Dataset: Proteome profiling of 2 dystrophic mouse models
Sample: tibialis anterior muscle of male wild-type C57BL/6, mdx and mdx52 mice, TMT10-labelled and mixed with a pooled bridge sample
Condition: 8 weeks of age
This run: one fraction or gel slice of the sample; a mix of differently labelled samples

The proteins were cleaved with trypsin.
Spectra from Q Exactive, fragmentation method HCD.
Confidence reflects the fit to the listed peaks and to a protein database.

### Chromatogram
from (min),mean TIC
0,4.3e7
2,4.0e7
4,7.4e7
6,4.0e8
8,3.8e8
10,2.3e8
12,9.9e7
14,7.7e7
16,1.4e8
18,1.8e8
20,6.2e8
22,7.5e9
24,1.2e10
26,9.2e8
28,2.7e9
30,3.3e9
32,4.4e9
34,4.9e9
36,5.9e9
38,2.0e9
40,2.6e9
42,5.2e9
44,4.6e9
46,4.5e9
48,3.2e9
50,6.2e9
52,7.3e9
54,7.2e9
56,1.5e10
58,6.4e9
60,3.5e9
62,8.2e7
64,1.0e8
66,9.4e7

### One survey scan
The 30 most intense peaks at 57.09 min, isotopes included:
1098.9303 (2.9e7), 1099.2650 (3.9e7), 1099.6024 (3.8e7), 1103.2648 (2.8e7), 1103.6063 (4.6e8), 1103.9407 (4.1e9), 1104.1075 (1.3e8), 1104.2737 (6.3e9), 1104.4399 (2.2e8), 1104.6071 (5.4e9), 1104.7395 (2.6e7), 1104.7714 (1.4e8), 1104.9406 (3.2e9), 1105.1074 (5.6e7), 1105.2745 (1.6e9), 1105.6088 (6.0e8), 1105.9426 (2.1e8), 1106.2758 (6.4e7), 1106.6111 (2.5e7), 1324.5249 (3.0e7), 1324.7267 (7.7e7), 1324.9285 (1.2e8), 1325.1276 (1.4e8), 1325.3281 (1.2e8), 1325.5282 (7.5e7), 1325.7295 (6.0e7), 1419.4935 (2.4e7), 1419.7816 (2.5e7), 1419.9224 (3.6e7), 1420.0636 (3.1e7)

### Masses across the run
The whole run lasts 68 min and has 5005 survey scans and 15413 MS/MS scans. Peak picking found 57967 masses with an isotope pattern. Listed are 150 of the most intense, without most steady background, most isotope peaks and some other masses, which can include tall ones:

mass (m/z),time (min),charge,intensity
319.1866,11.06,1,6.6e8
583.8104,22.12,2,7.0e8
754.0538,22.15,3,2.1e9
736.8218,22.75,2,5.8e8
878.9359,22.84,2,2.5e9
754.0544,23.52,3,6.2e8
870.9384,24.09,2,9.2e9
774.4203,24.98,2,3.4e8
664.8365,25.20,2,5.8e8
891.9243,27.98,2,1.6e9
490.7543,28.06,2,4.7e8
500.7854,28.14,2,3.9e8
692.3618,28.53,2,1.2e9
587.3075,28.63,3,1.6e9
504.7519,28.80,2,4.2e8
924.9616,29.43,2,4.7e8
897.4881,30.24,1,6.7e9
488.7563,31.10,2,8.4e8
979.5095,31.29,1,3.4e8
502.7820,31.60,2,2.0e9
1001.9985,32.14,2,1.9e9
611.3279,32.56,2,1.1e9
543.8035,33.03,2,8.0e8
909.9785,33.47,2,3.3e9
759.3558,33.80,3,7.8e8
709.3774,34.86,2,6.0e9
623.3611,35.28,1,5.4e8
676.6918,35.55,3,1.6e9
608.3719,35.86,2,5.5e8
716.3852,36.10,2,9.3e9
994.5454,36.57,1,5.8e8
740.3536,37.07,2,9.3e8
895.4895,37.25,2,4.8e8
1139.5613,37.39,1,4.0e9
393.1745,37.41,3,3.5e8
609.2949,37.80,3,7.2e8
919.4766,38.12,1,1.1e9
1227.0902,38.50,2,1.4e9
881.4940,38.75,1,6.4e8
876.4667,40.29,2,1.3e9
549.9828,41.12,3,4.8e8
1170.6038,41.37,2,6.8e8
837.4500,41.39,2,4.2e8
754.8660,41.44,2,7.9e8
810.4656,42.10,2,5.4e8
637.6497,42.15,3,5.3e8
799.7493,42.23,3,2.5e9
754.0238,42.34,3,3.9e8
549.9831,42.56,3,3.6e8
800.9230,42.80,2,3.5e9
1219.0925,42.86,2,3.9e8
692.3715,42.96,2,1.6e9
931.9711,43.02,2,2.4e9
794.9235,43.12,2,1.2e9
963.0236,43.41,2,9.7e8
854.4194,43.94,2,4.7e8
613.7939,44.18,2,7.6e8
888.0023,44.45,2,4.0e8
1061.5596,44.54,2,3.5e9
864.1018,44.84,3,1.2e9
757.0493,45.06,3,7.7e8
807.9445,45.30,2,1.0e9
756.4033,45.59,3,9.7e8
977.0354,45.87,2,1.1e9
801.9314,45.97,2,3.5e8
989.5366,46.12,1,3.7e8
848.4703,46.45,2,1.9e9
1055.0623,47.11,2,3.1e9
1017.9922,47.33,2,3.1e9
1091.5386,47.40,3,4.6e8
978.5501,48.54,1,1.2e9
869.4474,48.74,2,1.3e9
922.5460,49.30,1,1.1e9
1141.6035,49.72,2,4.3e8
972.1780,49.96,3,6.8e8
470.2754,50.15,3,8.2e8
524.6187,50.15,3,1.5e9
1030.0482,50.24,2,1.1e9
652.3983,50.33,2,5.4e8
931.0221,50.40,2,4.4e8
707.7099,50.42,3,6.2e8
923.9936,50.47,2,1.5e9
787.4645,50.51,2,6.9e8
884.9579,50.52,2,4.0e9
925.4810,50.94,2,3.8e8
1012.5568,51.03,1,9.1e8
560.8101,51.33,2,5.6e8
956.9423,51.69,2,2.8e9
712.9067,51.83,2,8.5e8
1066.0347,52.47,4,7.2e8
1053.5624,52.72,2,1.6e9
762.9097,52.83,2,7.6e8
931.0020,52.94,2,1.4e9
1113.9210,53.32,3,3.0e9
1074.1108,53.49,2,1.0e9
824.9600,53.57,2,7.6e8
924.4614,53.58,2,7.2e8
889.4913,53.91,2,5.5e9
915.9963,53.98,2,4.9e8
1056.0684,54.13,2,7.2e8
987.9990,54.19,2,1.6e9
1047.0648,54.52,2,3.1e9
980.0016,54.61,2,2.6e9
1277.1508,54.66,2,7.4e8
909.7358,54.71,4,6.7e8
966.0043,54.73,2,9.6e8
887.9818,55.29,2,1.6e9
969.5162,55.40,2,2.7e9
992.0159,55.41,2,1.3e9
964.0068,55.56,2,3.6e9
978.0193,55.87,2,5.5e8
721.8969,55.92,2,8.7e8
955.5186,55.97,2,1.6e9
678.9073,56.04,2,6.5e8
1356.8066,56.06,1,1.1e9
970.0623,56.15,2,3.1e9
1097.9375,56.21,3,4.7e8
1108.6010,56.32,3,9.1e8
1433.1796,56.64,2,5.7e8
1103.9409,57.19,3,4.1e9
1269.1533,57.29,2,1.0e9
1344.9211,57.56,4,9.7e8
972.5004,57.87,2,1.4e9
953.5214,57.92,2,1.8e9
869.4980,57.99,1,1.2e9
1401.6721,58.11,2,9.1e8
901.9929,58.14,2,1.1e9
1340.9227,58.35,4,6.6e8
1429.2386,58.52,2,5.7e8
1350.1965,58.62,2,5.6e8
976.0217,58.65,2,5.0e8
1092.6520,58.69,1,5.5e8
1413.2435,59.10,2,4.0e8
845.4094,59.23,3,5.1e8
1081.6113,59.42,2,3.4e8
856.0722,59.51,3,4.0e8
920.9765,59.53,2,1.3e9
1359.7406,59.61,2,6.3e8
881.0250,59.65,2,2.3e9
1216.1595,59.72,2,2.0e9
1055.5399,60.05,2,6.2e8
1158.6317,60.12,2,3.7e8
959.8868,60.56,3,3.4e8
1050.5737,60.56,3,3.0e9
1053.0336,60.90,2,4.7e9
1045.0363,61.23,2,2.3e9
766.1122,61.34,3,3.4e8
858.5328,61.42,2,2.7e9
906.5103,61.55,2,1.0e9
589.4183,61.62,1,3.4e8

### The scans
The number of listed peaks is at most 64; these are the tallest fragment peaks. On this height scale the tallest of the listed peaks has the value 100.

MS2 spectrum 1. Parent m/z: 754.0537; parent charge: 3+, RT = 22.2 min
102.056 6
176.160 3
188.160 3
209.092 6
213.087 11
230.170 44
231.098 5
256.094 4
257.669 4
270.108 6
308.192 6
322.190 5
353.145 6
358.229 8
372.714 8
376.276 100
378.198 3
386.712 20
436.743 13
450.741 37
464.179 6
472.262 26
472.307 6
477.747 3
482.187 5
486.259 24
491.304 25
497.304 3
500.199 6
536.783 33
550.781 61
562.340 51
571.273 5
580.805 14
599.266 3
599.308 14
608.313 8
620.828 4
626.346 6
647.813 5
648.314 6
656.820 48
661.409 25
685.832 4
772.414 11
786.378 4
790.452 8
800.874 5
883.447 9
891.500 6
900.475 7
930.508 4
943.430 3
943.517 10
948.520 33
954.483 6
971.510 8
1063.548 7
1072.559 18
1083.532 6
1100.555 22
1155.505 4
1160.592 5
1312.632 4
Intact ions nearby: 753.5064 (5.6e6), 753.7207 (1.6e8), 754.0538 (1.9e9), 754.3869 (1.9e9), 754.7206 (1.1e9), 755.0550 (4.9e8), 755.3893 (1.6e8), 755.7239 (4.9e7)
Leading candidate: (+229.16)-QREEQAEPDGTEVADK(+229.16)
Probability: 99%
From: Myosin-4 (Myh4, Q5SX39) (or a close relative)
Matched peaks: [(102.056, "imm. E"), (213.087, "int(PD)"), (230.170, "intact tag"), (231.098, "int(TE)"), (257.669, "b2²⁺"), (270.108, "int(PDG)"), (322.190, "b3²⁺"), (358.229, "b1"), (376.276, "y1"), (378.198, "b4-NH3²⁺"), (386.712, "b4²⁺"), (450.741, "b5²⁺"), (477.747, "b6-NH3²⁺"), (486.259, "b6²⁺"), (491.304, "y2"), (497.304, "b2-NH3"), (500.199, "int(PDGTE)"), (550.781, "b7²⁺"), (562.340, "y3"), (580.805, "y9²⁺"), (599.266, "int(PDGTEV)"), (599.308, "b8²⁺"), (626.346, "b3-NH3"), (647.813, "b9-H2O²⁺"), (648.314, "b9-NH3²⁺"), (656.820, "b9²⁺"), (661.409, "y4"), (772.414, "b4"), (790.452, "y5"), (800.874, "y13-NH3²⁺"), (883.447, "b5-NH3"), (891.500, "y6"), (900.475, "b5"), (930.508, "y7-H2O"), (943.517, "a6"), (948.520, "y7"), (954.483, "b6-NH3"), (971.510, "b6"), (1063.548, "y8"), (1072.559, "a7"), (1083.532, "b7-NH3"), (1100.555, "b7"), (1160.592, "y9"), (1312.632, "b9")]

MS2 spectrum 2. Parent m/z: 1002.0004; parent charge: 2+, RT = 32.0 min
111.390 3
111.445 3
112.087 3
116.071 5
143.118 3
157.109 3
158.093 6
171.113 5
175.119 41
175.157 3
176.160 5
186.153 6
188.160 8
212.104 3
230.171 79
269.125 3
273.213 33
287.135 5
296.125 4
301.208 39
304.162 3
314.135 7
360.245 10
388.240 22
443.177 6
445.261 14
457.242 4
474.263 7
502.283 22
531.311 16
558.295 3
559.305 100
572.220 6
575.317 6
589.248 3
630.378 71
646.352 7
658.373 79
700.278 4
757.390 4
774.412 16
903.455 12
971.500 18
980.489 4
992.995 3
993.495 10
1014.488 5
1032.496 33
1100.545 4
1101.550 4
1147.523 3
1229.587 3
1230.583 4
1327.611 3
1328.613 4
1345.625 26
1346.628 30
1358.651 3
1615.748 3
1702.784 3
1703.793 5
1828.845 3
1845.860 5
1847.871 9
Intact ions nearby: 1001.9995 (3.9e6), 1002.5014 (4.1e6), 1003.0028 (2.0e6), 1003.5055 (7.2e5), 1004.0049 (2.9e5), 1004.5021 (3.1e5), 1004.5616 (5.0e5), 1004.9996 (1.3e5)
Leading candidate: (+229.16)-ASGGGVPTDEEQATGLER
Probability: 99%
From: Cytochrome c oxidase subunit 5B, mitochondrial (Cox5b, P19536)
Matched peaks: [(112.087, "imm. R-NH3"), (143.118, "int(GL-CO)"), (157.109, "y1-H2O"), (158.093, "y1-NH3"), (171.113, "int(GL)"), (175.119, "y1"), (230.171, "intact tag"), (273.213, "a1"), (287.135, "y2-NH3"), (296.125, "int(PTD-H2O)"), (301.208, "b1"), (304.162, "y2"), (314.135, "int(PTD)"), (360.245, "a2"), (388.240, "b2"), (443.177, "int(PTDE)"), (445.261, "b3"), (457.242, "y4-NH3"), (474.263, "y4"), (502.283, "b4"), (531.311, "a5"), (558.295, "y5-NH3"), (559.305, "b5"), (572.220, "int(PTDEE)"), (575.317, "y5"), (630.378, "a6"), (646.352, "y6"), (658.373, "b6"), (700.278, "int(PTDEEQ)"), (757.390, "y7-NH3"), (774.412, "y7"), (903.455, "y8"), (971.500, "b9"), (992.995, "parent-H2O²⁺"), (993.495, "parent-NH3²⁺"), (1014.488, "y9-H2O"), (1032.496, "y9"), (1100.545, "b10"), (1101.550, "b10 isotope"), (1147.523, "y10"), (1229.587, "b11"), (1230.583, "b11 isotope"), (1327.611, "y12-H2O"), (1328.613, "y12-H2O isotope"), (1345.625, "y12"), (1346.628, "y12 isotope"), (1615.748, "y16"), (1702.784, "y17"), (1703.793, "y17 isotope")]

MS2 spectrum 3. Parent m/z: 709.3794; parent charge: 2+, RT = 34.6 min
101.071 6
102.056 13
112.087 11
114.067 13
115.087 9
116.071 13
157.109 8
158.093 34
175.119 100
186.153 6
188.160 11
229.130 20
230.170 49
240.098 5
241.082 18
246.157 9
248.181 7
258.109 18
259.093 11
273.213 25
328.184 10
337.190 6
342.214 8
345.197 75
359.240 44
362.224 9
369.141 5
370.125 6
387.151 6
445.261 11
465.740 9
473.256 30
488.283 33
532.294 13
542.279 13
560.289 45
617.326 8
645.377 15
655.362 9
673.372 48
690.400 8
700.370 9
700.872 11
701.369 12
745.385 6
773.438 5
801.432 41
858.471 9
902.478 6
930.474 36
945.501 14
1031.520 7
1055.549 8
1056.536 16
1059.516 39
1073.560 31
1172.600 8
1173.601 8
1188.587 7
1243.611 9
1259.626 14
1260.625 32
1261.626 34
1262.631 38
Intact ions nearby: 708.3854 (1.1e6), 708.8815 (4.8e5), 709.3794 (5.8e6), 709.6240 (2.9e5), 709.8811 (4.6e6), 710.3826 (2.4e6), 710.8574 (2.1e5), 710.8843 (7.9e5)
Leading candidate: (+229.16)-DQSLQEELAR
Probability: 99%
From: Alpha-actinin-2 (Actn2, Q9JI91)
Matched peaks: [(101.071, "imm. Q"), (102.056, "imm. E"), (112.087, "imm. R-NH3"), (157.109, "y1-H2O"), (158.093, "y1-NH3"), (175.119, "y1"), (229.130, "y2-NH3"), (230.170, "intact tag"), (240.098, "int(QE-H2O)"), (241.082, "int(EE-H2O)"), (246.157, "y2"), (258.109, "int(QE)"), (259.093, "int(EE)"), (342.214, "y3-NH3"), (345.197, "b1"), (359.240, "y3"), (369.141, "int(QEE-H2O)"), (387.151, "int(QEE)"), (445.261, "a2"), (473.256, "b2"), (488.283, "y4"), (532.294, "a3"), (542.279, "b3-H2O"), (560.289, "b3"), (617.326, "y5"), (645.377, "a4"), (655.362, "b4-H2O"), (673.372, "b4"), (700.370, "parent-H2O²⁺"), (700.872, "parent-NH3²⁺"), (701.369, "parent-NH3²⁺ isotope"), (745.385, "y6"), (773.438, "a5"), (801.432, "b5"), (858.471, "y7"), (902.478, "a6"), (930.474, "b6"), (945.501, "y8"), (1031.520, "a7"), (1055.549, "y9-H2O"), (1056.536, "y9-NH3"), (1059.516, "b7"), (1073.560, "y9"), (1172.600, "b8"), (1173.601, "b8 isotope")]

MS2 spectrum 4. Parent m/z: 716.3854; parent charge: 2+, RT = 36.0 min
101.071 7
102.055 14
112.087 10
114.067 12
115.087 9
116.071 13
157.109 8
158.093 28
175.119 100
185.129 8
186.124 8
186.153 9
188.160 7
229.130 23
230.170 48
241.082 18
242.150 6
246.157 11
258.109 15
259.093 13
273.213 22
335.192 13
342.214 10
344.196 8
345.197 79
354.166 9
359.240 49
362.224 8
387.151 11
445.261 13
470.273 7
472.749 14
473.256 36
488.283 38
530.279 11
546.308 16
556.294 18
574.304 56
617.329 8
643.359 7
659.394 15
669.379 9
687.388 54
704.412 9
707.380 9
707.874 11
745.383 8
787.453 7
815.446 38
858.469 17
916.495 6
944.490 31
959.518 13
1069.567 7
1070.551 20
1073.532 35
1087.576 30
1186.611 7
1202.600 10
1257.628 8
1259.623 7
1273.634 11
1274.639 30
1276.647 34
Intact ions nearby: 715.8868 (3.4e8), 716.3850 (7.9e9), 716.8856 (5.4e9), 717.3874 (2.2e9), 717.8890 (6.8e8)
Leading candidate: (+229.16)-DQTLQEELAR
Probability: 99%
From: Alpha-actinin-3 (Actn3, O88990)
Matched peaks: [(101.071, "imm. Q"), (102.055, "imm. E"), (112.087, "imm. R-NH3"), (157.109, "y1-H2O"), (158.093, "y1-NH3"), (175.119, "y1"), (185.129, "int(LA)"), (229.130, "y2-NH3"), (230.170, "intact tag"), (241.082, "int(EE-H2O)"), (242.150, "int(LQ)"), (246.157, "y2"), (258.109, "int(QE)"), (259.093, "int(EE)"), (342.214, "y3-NH3"), (345.197, "b1"), (359.240, "y3"), (387.151, "int(QEE)"), (445.261, "a2"), (470.273, "y4-H2O"), (473.256, "b2"), (488.283, "y4"), (546.308, "a3"), (556.294, "b3-H2O"), (574.304, "b3"), (617.329, "y5"), (659.394, "a4"), (669.379, "b4-H2O"), (687.388, "b4"), (707.380, "parent-H2O²⁺"), (707.874, "parent-NH3²⁺"), (745.383, "y6"), (787.453, "a5"), (815.446, "b5"), (858.469, "y7"), (916.495, "a6"), (944.490, "b6"), (959.518, "y8"), (1069.567, "y9-H2O"), (1070.551, "y9-NH3"), (1073.532, "b7"), (1087.576, "y9"), (1186.611, "b8")]

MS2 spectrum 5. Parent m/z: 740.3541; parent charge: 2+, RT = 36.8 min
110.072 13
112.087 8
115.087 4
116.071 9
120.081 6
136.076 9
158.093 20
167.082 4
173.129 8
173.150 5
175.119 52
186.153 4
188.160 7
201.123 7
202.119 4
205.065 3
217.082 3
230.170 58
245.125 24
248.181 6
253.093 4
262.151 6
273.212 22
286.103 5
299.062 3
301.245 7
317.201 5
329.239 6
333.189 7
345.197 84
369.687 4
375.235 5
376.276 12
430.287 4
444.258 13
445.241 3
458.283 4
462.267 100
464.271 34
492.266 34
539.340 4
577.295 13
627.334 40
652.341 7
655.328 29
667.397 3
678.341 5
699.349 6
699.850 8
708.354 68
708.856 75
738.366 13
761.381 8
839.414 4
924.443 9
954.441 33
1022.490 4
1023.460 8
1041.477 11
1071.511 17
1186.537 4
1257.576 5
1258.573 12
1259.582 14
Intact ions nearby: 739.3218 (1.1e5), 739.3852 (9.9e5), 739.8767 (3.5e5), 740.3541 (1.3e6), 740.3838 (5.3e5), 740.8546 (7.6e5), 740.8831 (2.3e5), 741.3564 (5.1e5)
Leading candidate: (+229.16)-DFYM(+15.99)TDSISR
Probability: 99%
From: NADH-ubiquinone oxidoreductase 75 kDa subunit, mitochondrial (Ndufs1, Q91VD9)
Matched peaks: [(112.087, "imm. R-NH3"), (120.081, "imm. F"), (136.076, "imm. Y"), (158.093, "y1-NH3"), (173.129, "int(SI-CO)"), (175.119, "y1"), (201.123, "int(SI)"), (217.082, "int(TD)"), (230.170, "intact tag"), (245.125, "y2-NH3"), (262.151, "y2"), (317.201, "a1"), (345.197, "b1"), (375.235, "y3"), (444.258, "y4-H2O"), (445.241, "y4-NH3"), (462.267, "y4"), (464.271, "a2"), (492.266, "b2"), (577.295, "y5"), (627.334, "a3"), (655.328, "b3"), (678.341, "y6"), (708.354, "parent-CH4SO²⁺"), (708.856, "parent-CH4SO²⁺ isotope"), (738.366, "b4-CH4SO"), (761.381, "y7-CH4SO"), (839.414, "b5-CH4SO"), (924.443, "y8-CH4SO"), (954.441, "b6-CH4SO"), (1041.477, "b7-CH4SO"), (1071.511, "y9-CH4SO")]

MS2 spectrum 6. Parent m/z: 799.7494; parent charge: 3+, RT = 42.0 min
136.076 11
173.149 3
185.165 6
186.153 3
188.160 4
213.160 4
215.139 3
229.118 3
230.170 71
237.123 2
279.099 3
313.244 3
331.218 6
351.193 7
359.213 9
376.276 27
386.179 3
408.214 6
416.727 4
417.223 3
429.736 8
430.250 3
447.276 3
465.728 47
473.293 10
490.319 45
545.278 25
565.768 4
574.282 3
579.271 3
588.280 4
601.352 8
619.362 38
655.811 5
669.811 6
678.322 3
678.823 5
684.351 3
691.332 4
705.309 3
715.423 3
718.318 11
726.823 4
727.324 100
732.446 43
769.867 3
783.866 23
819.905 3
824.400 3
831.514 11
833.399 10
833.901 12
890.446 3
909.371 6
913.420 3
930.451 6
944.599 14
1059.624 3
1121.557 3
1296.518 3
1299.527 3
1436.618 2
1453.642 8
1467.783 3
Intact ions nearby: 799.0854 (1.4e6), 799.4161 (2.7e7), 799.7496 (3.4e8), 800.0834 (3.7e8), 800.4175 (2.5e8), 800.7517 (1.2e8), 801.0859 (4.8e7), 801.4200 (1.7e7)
Leading candidate: (+229.16)-EADRNDSGTYDLVLENK(+229.16)
Probability: 99%
From: Titin (Ttn, A2ASS6)
Matched peaks: [(136.076, "imm. Y"), (185.165, "int(LV-CO)"), (213.160, "int(LV)"), (229.118, "int(DL)"), (230.170, "intact tag"), (279.099, "int(YD)"), (331.218, "a1"), (351.193, "b4²⁺"), (359.213, "b1"), (376.276, "y1"), (386.179, "int(DRN)"), (408.214, "b5²⁺"), (430.250, "b2"), (465.728, "b6²⁺"), (473.293, "y2-NH3"), (490.319, "y2"), (545.278, "b3"), (579.271, "b9-H2O²⁺"), (588.280, "b9²⁺"), (601.352, "y3-H2O"), (619.362, "y3"), (669.811, "b10²⁺"), (684.351, "b4-NH3"), (715.423, "y4-NH3"), (718.318, "b11-H2O²⁺"), (727.324, "b11²⁺"), (732.446, "y4"), (783.866, "b12²⁺"), (824.400, "b13-H2O²⁺"), (831.514, "y5"), (833.399, "b13²⁺"), (833.901, "b13²⁺ isotope"), (913.420, "b6-NH3"), (930.451, "b6"), (944.599, "y6"), (1059.624, "y7"), (1436.618, "b11-NH3"), (1453.642, "b11"), (1467.783, "y11")]

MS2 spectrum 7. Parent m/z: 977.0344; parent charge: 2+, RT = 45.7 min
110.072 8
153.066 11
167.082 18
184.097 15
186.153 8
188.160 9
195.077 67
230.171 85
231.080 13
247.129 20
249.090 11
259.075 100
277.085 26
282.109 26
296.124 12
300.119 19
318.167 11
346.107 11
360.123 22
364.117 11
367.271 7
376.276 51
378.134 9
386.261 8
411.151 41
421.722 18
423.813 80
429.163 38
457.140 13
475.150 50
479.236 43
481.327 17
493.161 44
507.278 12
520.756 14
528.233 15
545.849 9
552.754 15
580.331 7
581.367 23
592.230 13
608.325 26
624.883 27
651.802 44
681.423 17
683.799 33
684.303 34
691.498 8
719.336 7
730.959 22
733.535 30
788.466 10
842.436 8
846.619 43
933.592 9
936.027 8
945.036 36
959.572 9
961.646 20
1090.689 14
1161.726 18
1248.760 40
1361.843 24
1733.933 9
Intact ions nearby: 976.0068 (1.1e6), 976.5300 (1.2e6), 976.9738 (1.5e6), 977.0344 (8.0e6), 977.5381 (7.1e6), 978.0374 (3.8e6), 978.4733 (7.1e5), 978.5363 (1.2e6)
Leading candidate: (+42.01)-SM(+15.99)TDVLSAEDIK(+229.16)K(+229.16)
Probability: 99%
From: Parvalbumin alpha (Pvalb, P32848)
Matched peaks: [(230.171, "intact tag"), (249.090, "a2"), (259.075, "b2-H2O"), (277.085, "b2"), (346.107, "int(M(+15.99)TD-H2O)"), (360.123, "b3-H2O"), (364.117, "int(M(+15.99)TD)"), (376.276, "y1"), (378.134, "b3"), (429.163, "b4-CH4SO"), (475.150, "b4-H2O"), (493.161, "b4"), (528.233, "b5-CH4SO"), (581.367, "y6²⁺"), (592.230, "b5"), (624.883, "y7²⁺"), (681.423, "y8²⁺"), (730.959, "y9²⁺"), (733.535, "y2"), (788.466, "y10²⁺"), (846.619, "y3"), (945.036, "parent-CH4SO²⁺"), (961.646, "y4"), (1090.689, "y5"), (1161.726, "y6"), (1248.760, "y7"), (1361.843, "y8")]

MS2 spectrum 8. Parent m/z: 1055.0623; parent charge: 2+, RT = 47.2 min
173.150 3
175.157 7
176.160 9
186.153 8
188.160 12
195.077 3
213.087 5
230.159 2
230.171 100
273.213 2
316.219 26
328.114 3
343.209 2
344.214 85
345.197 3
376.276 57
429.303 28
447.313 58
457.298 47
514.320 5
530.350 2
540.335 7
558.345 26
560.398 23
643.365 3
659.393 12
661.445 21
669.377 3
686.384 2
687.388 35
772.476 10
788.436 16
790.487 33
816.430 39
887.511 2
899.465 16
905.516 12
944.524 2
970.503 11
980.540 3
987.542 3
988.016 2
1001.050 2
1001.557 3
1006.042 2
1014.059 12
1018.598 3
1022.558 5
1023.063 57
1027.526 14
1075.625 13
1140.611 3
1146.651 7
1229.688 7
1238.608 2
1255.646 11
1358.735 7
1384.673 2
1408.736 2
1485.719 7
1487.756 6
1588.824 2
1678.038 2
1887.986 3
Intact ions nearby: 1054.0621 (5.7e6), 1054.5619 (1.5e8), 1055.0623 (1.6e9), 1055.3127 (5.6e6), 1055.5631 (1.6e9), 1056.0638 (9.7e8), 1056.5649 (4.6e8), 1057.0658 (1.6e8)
Leading candidate: (+229.16)-NLTEEM(+15.99)AGLDETIAK(+229.16)
Probability: 99%
From: Myosin-1 (Myh1, Q5SX40) (or a close relative)
Matched peaks: [(230.171, "intact tag"), (316.219, "a1"), (344.214, "b1"), (376.276, "y1"), (429.303, "a2"), (447.313, "y2"), (457.298, "b2"), (530.350, "a3"), (540.335, "b3-H2O"), (558.345, "b3"), (560.398, "y3"), (659.393, "a4"), (661.445, "y4"), (669.377, "b4-H2O"), (687.388, "b4"), (772.476, "y5-H2O"), (788.436, "a5"), (790.487, "y5"), (816.430, "b5"), (887.511, "y6-H2O"), (899.465, "b6-CH4SO"), (905.516, "y6"), (970.503, "b7-CH4SO"), (1018.598, "y7"), (1023.063, "parent-CH4SO²⁺"), (1027.526, "b8-CH4SO"), (1075.625, "y8"), (1140.611, "b9-CH4SO"), (1146.651, "y9"), (1229.688, "y10-CH4SO"), (1358.735, "y11-CH4SO"), (1384.673, "b11-CH4SO"), (1485.719, "b12-CH4SO"), (1588.824, "y13-CH4SO")]

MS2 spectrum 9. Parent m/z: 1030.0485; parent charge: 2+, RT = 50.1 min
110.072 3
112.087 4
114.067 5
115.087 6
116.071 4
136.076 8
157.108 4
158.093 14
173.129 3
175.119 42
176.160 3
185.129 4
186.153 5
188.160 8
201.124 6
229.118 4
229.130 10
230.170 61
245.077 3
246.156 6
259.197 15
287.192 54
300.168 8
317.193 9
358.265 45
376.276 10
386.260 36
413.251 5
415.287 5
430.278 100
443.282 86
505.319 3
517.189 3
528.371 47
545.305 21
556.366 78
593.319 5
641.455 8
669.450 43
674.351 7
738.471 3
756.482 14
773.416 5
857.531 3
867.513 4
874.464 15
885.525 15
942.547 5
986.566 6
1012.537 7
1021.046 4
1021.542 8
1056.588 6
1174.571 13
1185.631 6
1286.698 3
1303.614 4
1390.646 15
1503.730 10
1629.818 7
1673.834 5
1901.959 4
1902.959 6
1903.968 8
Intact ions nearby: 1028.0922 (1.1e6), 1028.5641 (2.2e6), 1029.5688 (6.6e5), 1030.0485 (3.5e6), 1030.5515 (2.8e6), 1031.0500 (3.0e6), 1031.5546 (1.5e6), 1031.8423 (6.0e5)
Leading candidate: (+229.16)-GVGIISEGNETVEDIAAR
Probability: 99%
From: Sodium/potassium-transporting ATPase subunit alpha-2 (Atp1a2, Q6PIE5) (or a close relative)
Matched peaks: [(112.087, "imm. R-NH3"), (157.108, "y1-H2O"), (158.093, "y1-NH3"), (173.129, "int(IS-CO)"), (175.119, "y1"), (185.129, "int(IA)"), (201.124, "int(IS)"), (229.118, "int(VE)"), (229.130, "y2-NH3"), (230.170, "intact tag"), (245.077, "int(ED)"), (246.156, "y2"), (259.197, "a1"), (287.192, "b1"), (300.168, "y3-NH3"), (317.193, "y3"), (358.265, "a2"), (386.260, "b2"), (413.251, "y4-NH3"), (415.287, "a3"), (430.278, "y4"), (443.282, "b3"), (528.371, "a4"), (545.305, "y5"), (556.366, "b4"), (641.455, "a5"), (669.450, "b5"), (674.351, "y6"), (738.471, "b6-H2O"), (756.482, "b6"), (773.416, "y7"), (857.531, "a7"), (867.513, "b7-H2O"), (874.464, "y8"), (885.525, "b7"), (942.547, "b8"), (1021.046, "parent-H2O²⁺"), (1021.542, "parent-NH3²⁺"), (1056.588, "b9"), (1174.571, "y11"), (1185.631, "b10"), (1303.614, "y12"), (1390.646, "y13"), (1503.730, "y14"), (1629.818, "b14"), (1673.834, "y16")]

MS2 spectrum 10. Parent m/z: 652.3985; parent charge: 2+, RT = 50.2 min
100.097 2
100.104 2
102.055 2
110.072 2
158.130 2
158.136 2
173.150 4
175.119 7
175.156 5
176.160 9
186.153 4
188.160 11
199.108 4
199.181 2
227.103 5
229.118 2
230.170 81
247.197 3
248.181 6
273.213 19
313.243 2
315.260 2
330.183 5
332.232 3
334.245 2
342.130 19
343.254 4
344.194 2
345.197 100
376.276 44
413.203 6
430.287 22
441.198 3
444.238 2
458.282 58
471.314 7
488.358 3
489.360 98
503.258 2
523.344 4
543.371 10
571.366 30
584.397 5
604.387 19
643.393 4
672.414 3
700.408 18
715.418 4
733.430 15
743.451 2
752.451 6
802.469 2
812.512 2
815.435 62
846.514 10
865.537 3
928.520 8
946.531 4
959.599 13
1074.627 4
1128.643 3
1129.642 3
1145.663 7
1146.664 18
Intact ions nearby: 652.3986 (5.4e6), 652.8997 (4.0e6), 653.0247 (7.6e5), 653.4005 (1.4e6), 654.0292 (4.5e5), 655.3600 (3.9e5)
Leading candidate: (+229.16)-DLIEDLK(+229.16)
Probability: 99%
From: Annexin A6 (Anxa6, P14824) (or a close relative)
Matched peaks: [(102.055, "imm. E"), (229.118, "int(DL)"), (230.170, "intact tag"), (345.197, "b1"), (376.276, "y1"), (430.287, "a2"), (458.282, "b2"), (489.360, "y2"), (543.371, "a3"), (571.366, "b3"), (604.387, "y3"), (643.393, "parent-H2O²⁺"), (672.414, "a4"), (700.408, "b4"), (715.418, "y4-H2O"), (733.430, "y4"), (815.435, "b5"), (846.514, "y5"), (928.520, "b6"), (959.599, "y6")]

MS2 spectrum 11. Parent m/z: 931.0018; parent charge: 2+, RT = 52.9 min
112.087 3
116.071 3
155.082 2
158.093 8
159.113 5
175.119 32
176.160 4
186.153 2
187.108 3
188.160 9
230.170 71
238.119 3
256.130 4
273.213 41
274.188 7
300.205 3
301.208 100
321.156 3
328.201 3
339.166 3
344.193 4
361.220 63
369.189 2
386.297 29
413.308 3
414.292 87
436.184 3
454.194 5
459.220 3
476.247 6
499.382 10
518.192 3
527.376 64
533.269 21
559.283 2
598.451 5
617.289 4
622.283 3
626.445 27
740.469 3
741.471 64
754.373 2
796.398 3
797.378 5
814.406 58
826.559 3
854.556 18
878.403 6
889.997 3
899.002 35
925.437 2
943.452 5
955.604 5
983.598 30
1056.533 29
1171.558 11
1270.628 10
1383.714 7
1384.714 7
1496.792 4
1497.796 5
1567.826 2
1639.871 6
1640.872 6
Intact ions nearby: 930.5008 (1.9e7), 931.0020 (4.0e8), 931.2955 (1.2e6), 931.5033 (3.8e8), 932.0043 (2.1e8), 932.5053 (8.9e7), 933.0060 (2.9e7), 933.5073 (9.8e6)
Leading candidate: (+229.16)-AILVDLEPGTM(+15.99)DSVR
Probability: 98%
From: Tubulin beta-5 chain (Tubb5, P99024) (or a close relative)
Matched peaks: [(112.087, "imm. R-NH3"), (155.082, "int(PG)"), (158.093, "y1-NH3"), (159.113, "int(SV-CO)"), (175.119, "y1"), (187.108, "int(SV)"), (230.170, "intact tag"), (238.119, "int(PGT-H2O)"), (256.130, "int(PGT)"), (273.213, "a1"), (274.188, "y2"), (301.208, "b1"), (344.193, "y3-NH3"), (361.220, "y3"), (386.297, "a2"), (414.292, "b2"), (459.220, "y4-NH3"), (476.247, "y4"), (499.382, "a3"), (518.192, "int(PGTM(+15.99)D)"), (527.376, "b3"), (559.283, "y5-CH4SO"), (598.451, "a4"), (626.445, "b4"), (741.471, "b5"), (814.406, "y8-CH4SO"), (826.559, "a6"), (854.556, "b6"), (878.403, "y8"), (899.002, "parent-CH4SO²⁺"), (943.452, "y9-CH4SO"), (955.604, "a7"), (983.598, "b7"), (1056.533, "y10-CH4SO"), (1171.558, "y11-CH4SO"), (1270.628, "y12-CH4SO"), (1383.714, "y13-CH4SO"), (1384.714, "y13-CH4SO isotope"), (1496.792, "y14-CH4SO"), (1497.796, "y14-CH4SO isotope")]

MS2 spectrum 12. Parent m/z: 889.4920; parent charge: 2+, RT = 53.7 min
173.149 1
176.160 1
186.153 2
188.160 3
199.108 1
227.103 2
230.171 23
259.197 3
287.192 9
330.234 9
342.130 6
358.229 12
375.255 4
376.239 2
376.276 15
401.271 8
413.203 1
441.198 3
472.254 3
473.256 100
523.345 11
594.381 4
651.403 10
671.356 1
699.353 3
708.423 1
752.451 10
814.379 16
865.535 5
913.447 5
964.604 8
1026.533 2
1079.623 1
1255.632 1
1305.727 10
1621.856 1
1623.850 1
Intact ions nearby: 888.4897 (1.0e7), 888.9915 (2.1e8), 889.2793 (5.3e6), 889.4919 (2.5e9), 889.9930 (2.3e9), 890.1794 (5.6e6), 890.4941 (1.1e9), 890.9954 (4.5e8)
Leading candidate: (+229.16)-GADPEDVITGAFK(+229.16)
Probability: 99%
From: Myosin regulatory light chain 11 (Myl11, P97457)
Matched peaks: [(199.108, "int(PE-CO)"), (227.103, "int(PE)"), (230.171, "intact tag"), (259.197, "a1"), (287.192, "b1"), (330.234, "a2"), (342.130, "int(DPE)"), (358.229, "b2"), (376.276, "y1"), (441.198, "int(PEDV)"), (473.256, "b3"), (523.345, "y2"), (594.381, "y3"), (651.403, "y4"), (671.356, "a5"), (699.353, "b5"), (752.451, "y5"), (814.379, "b6"), (865.535, "y6"), (913.447, "b7"), (964.604, "y7"), (1026.533, "b8"), (1079.623, "y8"), (1255.632, "b11"), (1305.727, "y10")]

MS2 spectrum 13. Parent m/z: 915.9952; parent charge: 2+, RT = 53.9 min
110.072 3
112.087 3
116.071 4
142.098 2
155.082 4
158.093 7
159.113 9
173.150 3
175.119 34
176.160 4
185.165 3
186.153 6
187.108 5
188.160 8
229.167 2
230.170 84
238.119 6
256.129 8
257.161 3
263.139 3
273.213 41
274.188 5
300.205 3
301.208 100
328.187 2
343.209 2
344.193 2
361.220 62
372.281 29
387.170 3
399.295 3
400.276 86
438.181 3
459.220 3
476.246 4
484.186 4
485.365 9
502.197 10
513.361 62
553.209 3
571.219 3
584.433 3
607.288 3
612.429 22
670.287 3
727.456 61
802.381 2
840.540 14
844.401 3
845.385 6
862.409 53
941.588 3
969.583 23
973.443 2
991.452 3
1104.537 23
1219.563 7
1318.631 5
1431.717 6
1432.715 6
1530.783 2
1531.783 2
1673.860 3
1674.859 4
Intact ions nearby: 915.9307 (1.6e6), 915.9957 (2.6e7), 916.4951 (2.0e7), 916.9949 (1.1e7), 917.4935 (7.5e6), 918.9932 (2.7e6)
Leading candidate: (+229.16)-AVLVDLEPGTMDSVR
Probability: 99%
From: Tubulin beta-4B chain (Tubb4b, P68372) (or a close relative)
Matched peaks: [(112.087, "imm. R-NH3"), (155.082, "int(PG)"), (158.093, "y1-NH3"), (159.113, "int(SV-CO)"), (175.119, "y1"), (187.108, "int(SV)"), (230.170, "intact tag"), (238.119, "int(PGT-H2O)"), (256.129, "int(PGT)"), (257.161, "y2-NH3"), (273.213, "a1"), (274.188, "y2"), (301.208, "b1"), (328.187, "int(LVD)"), (343.209, "y3-H2O"), (344.193, "y3-NH3"), (361.220, "y3"), (372.281, "a2"), (387.170, "int(PGTM)"), (400.276, "b2"), (459.220, "y4-NH3"), (476.246, "y4"), (485.365, "a3"), (502.197, "int(PGTMD)"), (513.361, "b3"), (584.433, "a4"), (607.288, "y5"), (612.429, "b4"), (727.456, "b5"), (840.540, "b6"), (844.401, "y8-H2O"), (845.385, "y8-NH3"), (862.409, "y8"), (941.588, "a7"), (969.583, "b7"), (973.443, "y9-H2O"), (991.452, "y9"), (1104.537, "y10"), (1219.563, "y11"), (1318.631, "y12"), (1431.717, "y13"), (1432.715, "y13 isotope"), (1530.783, "y14"), (1531.783, "y14 isotope")]

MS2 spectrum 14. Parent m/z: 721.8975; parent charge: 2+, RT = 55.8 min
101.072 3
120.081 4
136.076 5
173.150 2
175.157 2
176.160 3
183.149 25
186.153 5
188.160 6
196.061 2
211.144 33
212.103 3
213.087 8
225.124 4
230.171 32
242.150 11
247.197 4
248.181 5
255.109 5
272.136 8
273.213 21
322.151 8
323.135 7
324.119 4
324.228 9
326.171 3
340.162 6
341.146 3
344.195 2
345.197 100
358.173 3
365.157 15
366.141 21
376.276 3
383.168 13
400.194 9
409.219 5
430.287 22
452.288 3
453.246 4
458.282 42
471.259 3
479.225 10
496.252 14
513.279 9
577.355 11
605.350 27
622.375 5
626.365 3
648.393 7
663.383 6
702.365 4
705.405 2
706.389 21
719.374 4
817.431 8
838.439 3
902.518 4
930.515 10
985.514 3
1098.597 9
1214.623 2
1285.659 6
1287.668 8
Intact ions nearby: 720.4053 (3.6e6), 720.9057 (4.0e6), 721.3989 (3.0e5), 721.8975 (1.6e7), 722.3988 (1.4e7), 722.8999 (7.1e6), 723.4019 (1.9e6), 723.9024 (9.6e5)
Leading candidate: (+229.16)-DLFDPIIQD(-18.01)R
Probability: 85%
Runners-up: anything else, probability 15%
From: Creatine kinase M-type (Ckm, P07310)
Matched peaks: [(101.072, "imm. Q"), (120.081, "imm. F"), (183.149, "int(PI-CO)"), (211.144, "int(PI)"), (213.087, "int(DP)"), (230.171, "intact tag"), (242.150, "int(IQ)"), (255.109, "y2-NH3"), (272.136, "y2"), (324.228, "int(PII)"), (326.171, "int(DPI)"), (345.197, "b1"), (383.168, "y3-NH3"), (400.194, "y3"), (430.287, "a2"), (452.288, "int(PIIQ)"), (458.282, "b2"), (496.252, "y4-NH3"), (513.279, "y4"), (577.355, "a3"), (605.350, "b3"), (626.365, "y5"), (702.365, "b4-H2O"), (705.405, "y6-H2O"), (706.389, "y6-NH3"), (817.431, "b5"), (838.439, "y7"), (902.518, "a6"), (930.515, "b6"), (985.514, "y8"), (1098.597, "y9")]

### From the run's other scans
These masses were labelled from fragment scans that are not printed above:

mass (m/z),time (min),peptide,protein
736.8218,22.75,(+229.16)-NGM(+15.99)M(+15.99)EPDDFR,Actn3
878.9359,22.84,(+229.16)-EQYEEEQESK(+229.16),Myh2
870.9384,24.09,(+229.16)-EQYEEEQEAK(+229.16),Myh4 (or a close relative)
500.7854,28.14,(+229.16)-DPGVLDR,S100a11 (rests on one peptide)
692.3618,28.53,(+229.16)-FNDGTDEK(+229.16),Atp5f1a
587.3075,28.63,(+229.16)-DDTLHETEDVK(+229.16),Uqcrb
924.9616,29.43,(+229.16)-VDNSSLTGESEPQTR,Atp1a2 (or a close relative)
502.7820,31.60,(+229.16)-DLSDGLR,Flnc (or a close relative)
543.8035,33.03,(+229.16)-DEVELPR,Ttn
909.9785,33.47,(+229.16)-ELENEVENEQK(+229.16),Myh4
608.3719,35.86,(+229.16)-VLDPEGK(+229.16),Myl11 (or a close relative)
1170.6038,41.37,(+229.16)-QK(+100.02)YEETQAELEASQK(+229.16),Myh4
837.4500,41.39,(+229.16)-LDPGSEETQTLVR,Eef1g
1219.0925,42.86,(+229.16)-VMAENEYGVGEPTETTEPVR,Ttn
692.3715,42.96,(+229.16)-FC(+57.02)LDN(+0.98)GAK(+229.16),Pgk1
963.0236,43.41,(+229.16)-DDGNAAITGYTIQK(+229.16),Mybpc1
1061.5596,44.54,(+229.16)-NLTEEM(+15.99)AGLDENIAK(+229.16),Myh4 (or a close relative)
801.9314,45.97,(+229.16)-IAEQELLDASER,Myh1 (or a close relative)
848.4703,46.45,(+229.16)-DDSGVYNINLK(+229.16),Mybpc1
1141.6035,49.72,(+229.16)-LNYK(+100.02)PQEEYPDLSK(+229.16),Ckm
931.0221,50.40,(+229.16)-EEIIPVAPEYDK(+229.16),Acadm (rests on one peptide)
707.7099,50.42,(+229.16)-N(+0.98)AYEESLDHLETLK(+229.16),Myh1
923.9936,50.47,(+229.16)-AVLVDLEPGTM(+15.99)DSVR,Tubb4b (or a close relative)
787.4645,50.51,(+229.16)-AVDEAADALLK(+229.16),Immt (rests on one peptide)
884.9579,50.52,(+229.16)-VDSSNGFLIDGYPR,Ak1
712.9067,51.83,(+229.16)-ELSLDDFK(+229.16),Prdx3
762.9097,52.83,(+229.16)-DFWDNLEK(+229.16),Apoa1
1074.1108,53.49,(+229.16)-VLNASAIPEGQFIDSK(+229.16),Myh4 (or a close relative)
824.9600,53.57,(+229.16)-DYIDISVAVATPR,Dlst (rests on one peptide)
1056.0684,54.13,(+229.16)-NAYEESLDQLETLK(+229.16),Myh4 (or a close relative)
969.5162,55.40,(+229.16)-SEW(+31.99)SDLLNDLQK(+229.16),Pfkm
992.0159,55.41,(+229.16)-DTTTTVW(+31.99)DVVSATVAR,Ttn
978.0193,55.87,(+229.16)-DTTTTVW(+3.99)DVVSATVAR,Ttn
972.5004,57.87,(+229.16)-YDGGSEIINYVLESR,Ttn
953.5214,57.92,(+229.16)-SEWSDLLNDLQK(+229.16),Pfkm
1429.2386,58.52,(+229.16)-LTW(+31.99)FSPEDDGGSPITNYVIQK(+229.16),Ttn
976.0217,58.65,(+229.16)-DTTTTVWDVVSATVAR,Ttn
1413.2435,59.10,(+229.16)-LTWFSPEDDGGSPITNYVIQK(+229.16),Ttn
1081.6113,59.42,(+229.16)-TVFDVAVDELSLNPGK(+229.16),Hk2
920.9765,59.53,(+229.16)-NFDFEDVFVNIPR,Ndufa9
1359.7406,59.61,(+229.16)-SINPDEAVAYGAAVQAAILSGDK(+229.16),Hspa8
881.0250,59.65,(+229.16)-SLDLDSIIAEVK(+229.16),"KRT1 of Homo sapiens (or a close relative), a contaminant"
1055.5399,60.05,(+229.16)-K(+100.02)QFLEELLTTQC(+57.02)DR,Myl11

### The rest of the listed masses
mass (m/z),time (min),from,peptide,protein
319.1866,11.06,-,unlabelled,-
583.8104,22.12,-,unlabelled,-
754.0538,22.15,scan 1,(+229.16)-QREEQAEPDGTEVADK(+229.16),Myh4 (or a close relative)
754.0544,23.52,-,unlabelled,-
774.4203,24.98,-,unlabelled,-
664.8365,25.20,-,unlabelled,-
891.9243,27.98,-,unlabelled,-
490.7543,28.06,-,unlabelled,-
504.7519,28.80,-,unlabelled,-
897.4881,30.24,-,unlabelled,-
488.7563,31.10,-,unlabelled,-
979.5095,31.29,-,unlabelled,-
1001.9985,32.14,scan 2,(+229.16)-ASGGGVPTDEEQATGLER,Cox5b
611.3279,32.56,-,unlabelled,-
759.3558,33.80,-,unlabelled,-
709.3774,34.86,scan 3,(+229.16)-DQSLQEELAR,Actn2
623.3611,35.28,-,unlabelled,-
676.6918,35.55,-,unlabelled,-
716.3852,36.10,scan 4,(+229.16)-DQTLQEELAR,Actn3
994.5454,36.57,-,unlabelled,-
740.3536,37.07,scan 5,(+229.16)-DFYM(+15.99)TDSISR,Ndufs1
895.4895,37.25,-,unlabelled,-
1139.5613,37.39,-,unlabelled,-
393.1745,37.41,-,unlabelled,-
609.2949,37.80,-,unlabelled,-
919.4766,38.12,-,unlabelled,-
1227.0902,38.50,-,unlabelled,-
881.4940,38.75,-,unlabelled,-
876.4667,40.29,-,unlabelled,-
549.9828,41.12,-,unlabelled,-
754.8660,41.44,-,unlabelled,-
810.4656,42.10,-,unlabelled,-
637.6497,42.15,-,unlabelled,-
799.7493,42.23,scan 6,(+229.16)-EADRNDSGTYDLVLENK(+229.16),Ttn
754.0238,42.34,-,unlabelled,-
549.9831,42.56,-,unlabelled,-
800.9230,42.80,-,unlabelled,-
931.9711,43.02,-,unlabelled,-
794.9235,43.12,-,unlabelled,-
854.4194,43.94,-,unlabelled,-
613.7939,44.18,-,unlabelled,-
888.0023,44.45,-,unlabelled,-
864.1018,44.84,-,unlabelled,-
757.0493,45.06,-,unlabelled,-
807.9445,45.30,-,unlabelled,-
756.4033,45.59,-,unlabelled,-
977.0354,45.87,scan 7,(+42.01)-SM(+15.99)TDVLSAEDIK(+229.16)K(+229.16),Pvalb
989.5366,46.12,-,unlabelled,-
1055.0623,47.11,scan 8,(+229.16)-NLTEEM(+15.99)AGLDETIAK(+229.16),Myh1 (or a close relative)
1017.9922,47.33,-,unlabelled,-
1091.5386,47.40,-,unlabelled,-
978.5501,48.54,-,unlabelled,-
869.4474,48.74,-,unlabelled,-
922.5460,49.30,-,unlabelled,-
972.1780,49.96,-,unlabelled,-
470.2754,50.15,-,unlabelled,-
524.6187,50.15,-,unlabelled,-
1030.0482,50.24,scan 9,(+229.16)-GVGIISEGNETVEDIAAR,Atp1a2 (or a close relative)
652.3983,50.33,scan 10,(+229.16)-DLIEDLK(+229.16),Anxa6 (or a close relative)
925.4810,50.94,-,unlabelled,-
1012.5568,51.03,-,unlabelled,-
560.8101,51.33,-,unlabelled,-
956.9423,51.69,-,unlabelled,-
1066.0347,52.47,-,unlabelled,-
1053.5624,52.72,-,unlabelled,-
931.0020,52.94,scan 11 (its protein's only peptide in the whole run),(+229.16)-AILVDLEPGTM(+15.99)DSVR,Tubb5 (or a close relative) (rests on one peptide)
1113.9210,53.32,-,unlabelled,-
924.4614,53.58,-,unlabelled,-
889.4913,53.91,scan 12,(+229.16)-GADPEDVITGAFK(+229.16),Myl11
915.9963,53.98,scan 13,(+229.16)-AVLVDLEPGTMDSVR,Tubb4b (or a close relative)
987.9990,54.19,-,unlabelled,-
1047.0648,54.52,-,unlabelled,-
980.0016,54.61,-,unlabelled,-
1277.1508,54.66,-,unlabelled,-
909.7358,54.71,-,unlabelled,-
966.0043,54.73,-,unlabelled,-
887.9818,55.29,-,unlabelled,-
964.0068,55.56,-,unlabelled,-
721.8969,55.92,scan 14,(+229.16)-DLFDPIIQD(-18.01)R,Ckm
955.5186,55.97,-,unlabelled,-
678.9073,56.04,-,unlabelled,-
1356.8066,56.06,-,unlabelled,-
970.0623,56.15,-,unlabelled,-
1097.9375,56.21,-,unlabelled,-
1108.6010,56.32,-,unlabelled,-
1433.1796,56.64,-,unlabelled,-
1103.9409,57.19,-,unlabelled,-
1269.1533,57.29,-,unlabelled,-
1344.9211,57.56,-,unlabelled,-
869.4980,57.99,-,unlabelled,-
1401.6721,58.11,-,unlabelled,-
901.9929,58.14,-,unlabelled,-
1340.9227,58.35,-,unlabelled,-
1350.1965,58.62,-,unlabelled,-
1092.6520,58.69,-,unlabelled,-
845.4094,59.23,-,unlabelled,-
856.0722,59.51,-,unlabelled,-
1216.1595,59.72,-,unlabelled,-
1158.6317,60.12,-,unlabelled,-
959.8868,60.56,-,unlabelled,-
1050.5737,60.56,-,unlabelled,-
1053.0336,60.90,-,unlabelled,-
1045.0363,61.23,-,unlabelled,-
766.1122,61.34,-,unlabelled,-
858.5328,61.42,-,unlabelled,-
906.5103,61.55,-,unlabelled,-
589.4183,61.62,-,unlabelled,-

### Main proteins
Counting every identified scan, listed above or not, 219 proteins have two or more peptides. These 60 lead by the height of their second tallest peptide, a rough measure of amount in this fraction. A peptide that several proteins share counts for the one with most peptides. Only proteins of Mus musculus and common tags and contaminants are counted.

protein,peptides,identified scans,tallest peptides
"Myosin-4 (Myh4, Q5SX39)",61,136,9.2e9 3.5e9 3.3e9
"Titin (Ttn, A2ASS6)",126,173,2.5e9 1.4e9 1.3e9
"Myosin-binding protein C, slow-type (Mybpc1, Q6P6L5)",8,12,1.9e9 9.7e8 1.7e7
"Myosin-1 (Myh1, Q5SX40)",17,38,3.1e9 6.2e8 3.5e8
"Myosin regulatory light chain 11 (Myl11, P97457)",9,18,5.5e9 6.2e8 5.5e8
"Alpha-actinin-3 (Actn3, O88990)",11,27,9.3e9 5.8e8 2.2e8
"Sodium/potassium-transporting ATPase subunit alpha-2 (Atp1a2, Q6PIE5) (or a close relative)",2,5,1.1e9 4.7e8
"Creatine kinase M-type (Ckm, P07310)",9,14,8.7e8 4.3e8 3.2e8
"Actin, alpha skeletal muscle (Acta1, P68134)",13,28,5.7e8 3.7e8 9.4e7
"Tropomyosin alpha-1 chain (Tpm1, P58771)",7,7,3.6e8 2.7e8 8.0e7
"Heat shock cognate 71 kDa protein (Hspa8, P63017)",5,7,6.3e8 2.2e8 4.4e7
"Nebulin (Neb, A0A571BF58)",34,37,1.6e8 1.6e8 2.6e7
"Keratin, type II cytoskeletal 1 (KRT1, P04264, Homo sapiens), a common contaminant",5,8,2.3e9 1.5e8 3.1e6
"Cytochrome b-c1 complex subunit 7 (Uqcrb, Q9D855)",2,5,1.6e9 1.5e8
"Myosin-9 (Myh9, Q8VDD5)",7,7,1.8e8 1.1e8 1.4e7
"Spectrin alpha chain, non-erythrocytic 1 (Sptan1, P16546)",4,4,1.4e8 1.1e8 7.6e7
"Sarcoplasmic/endoplasmic reticulum calcium ATPase 1 (Atp2a1, Q8R429)",15,21,3.8e8 1.0e8 9.2e7
"ATP synthase F(1) complex subunit alpha, mitochondrial (Atp5f1a, Q03265)",5,8,1.2e9 9.7e7 7.7e6
"Ryanodine receptor 1 (Ryr1, E9PZQ0)",10,12,1.2e8 8.2e7 1.8e7
"UTP--glucose-1-phosphate uridylyltransferase (Ugp2, Q91ZJ5)",2,5,2.2e8 7.5e7
"Fructose-bisphosphate aldolase A (Aldoa, P05064)",9,11,1.2e8 7.3e7 4.6e7
"Cytochrome c oxidase subunit 5B, mitochondrial (Cox5b, P19536)",5,11,1.9e9 7.3e7 6.9e7
"Glycogen phosphorylase, muscle form (Pygm, Q9WUB3)",7,7,1.1e8 7.3e7 5.6e6
"Filamin-C (Flnc, Q8VHX6)",11,18,2.0e9 7.2e7 2.8e7
"Myosin light chain 1/3, skeletal muscle isoform (Myl1, P05977)",9,10,1.5e8 6.9e7 2.9e7
"Calpain-1 catalytic subunit (Capn1, O35350)",2,3,9.7e7 6.9e7
"Calsequestrin-1 (Casq1, O09165)",4,6,1.2e8 6.8e7 6.6e6
"Basement membrane-specific heparan sulfate proteoglycan core protein (Hspg2, Q05793)",3,6,1.1e8 6.3e7 6.1e7
"EH domain-containing protein 2 (Ehd2, Q8BH64)",2,2,3.9e8 5.5e7
"Alpha-enolase (Eno1, P17182)",3,4,2.8e8 5.1e7 2.9e6
"Parvalbumin alpha (Pvalb, P32848)",6,11,1.1e9 4.9e7 1.6e7
"Isoform 2 of Twinfilin-2 (Twf2, Q9Z0P5-2) (or a close relative)",2,4,7.8e7 4.9e7
"Heat shock protein HSP 90-beta (Hsp90ab1, P11499)",4,5,2.7e9 4.8e7 1.9e7
"Adenylate kinase isoenzyme 1 (Ak1, Q9R0Y5)",5,8,4.0e9 4.7e7 2.2e7
"26S proteasome regulatory subunit 7 (Psmc2, P46471)",4,5,5.5e7 4.5e7 2.8e7
"Myomesin-1 (Myom1, Q62234)",7,10,1.1e8 4.4e7 4.2e7
"Phosphoglucomutase-1 (Pgm1, Q9D0F9)",6,10,5.3e7 4.2e7 1.9e7
"Dystrophin (Dmd, P11531)",2,2,6.8e7 4.1e7
"ATP-dependent 6-phosphofructokinase, muscle type (Pfkm, P47857)",2,10,2.7e9 4.0e7
"ATP synthase F(1) complex catalytic subunit beta, mitochondrial (Atp5f1b, P56480)",5,9,1.1e8 4.0e7 4.4e6
"Collagen alpha-3(VI) chain (Col6a3, E9PWQ3)",10,13,2.2e8 3.5e7 2.7e7
"Myosin-2 (Myh2, G3UW82)",4,11,2.5e9 3.3e7 5.9e6
"Obscurin (Obscn, A2AAJ9)",8,9,8.7e7 3.3e7 8.6e6
"Alpha-actinin-2 (Actn2, Q9JI91)",8,14,6.0e9 3.2e7 1.5e7
"Protein disulfide-isomerase (P4hb, P09103)",3,6,1.6e8 3.0e7 1.9e7
"Isocitrate dehydrogenase [NADP] cytoplasmic (Idh1, O88844)",3,3,8.7e7 3.0e7 8.7e6
"L-lactate dehydrogenase A chain (Ldha, P06151)",3,4,4.2e7 2.9e7 2.5e6
"NADH-ubiquinone oxidoreductase 75 kDa subunit, mitochondrial (Ndufs1, Q91VD9)",4,11,9.3e8 2.8e7 1.2e7
"Peptidyl-prolyl cis-trans isomerase D (Ppid, Q9CR16)",2,2,7.7e7 2.8e7
"Isoform 2 of Sarcalumenin (Srl, Q7TQ48-1)",9,9,6.3e7 2.6e7 2.3e7
"Spectrin beta chain, erythrocytic (Sptb, P15508)",3,3,1.6e8 2.6e7 2.2e7
"AHNAK nucleoprotein (Ahnak, E9Q616)",8,8,2.6e7 2.5e7 2.2e7
"Cytoplasmic dynein 1 heavy chain 1 (Dync1h1, Q9JHU4)",4,6,2.6e7 2.5e7 9.8e6
"Unconventional myosin-XVIIIa (Myo18a, Q9JMH9)",4,6,3.8e7 2.4e7 1.3e7
"Tubulin beta-4B chain (Tubb4b, P68372) (or a close relative)",3,5,1.5e9 2.4e7 7.1e5
"Annexin A6 (Anxa6, P14824)",3,3,5.4e8 2.4e7 1.4e7
"Tropomyosin beta chain (Tpm2, P58774)",5,5,3.1e8 2.2e7 1.5e7
"Myosin-7 (Myh7, Q91Z83)",5,5,5.4e7 2.2e7 1.3e7
"Vinculin (Vcl, Q64727)",2,2,5.7e7 2.2e7
"V-type proton ATPase subunit C 1 (Atp6v1c1, Q9Z1G3)",2,2,3.0e7 2.0e7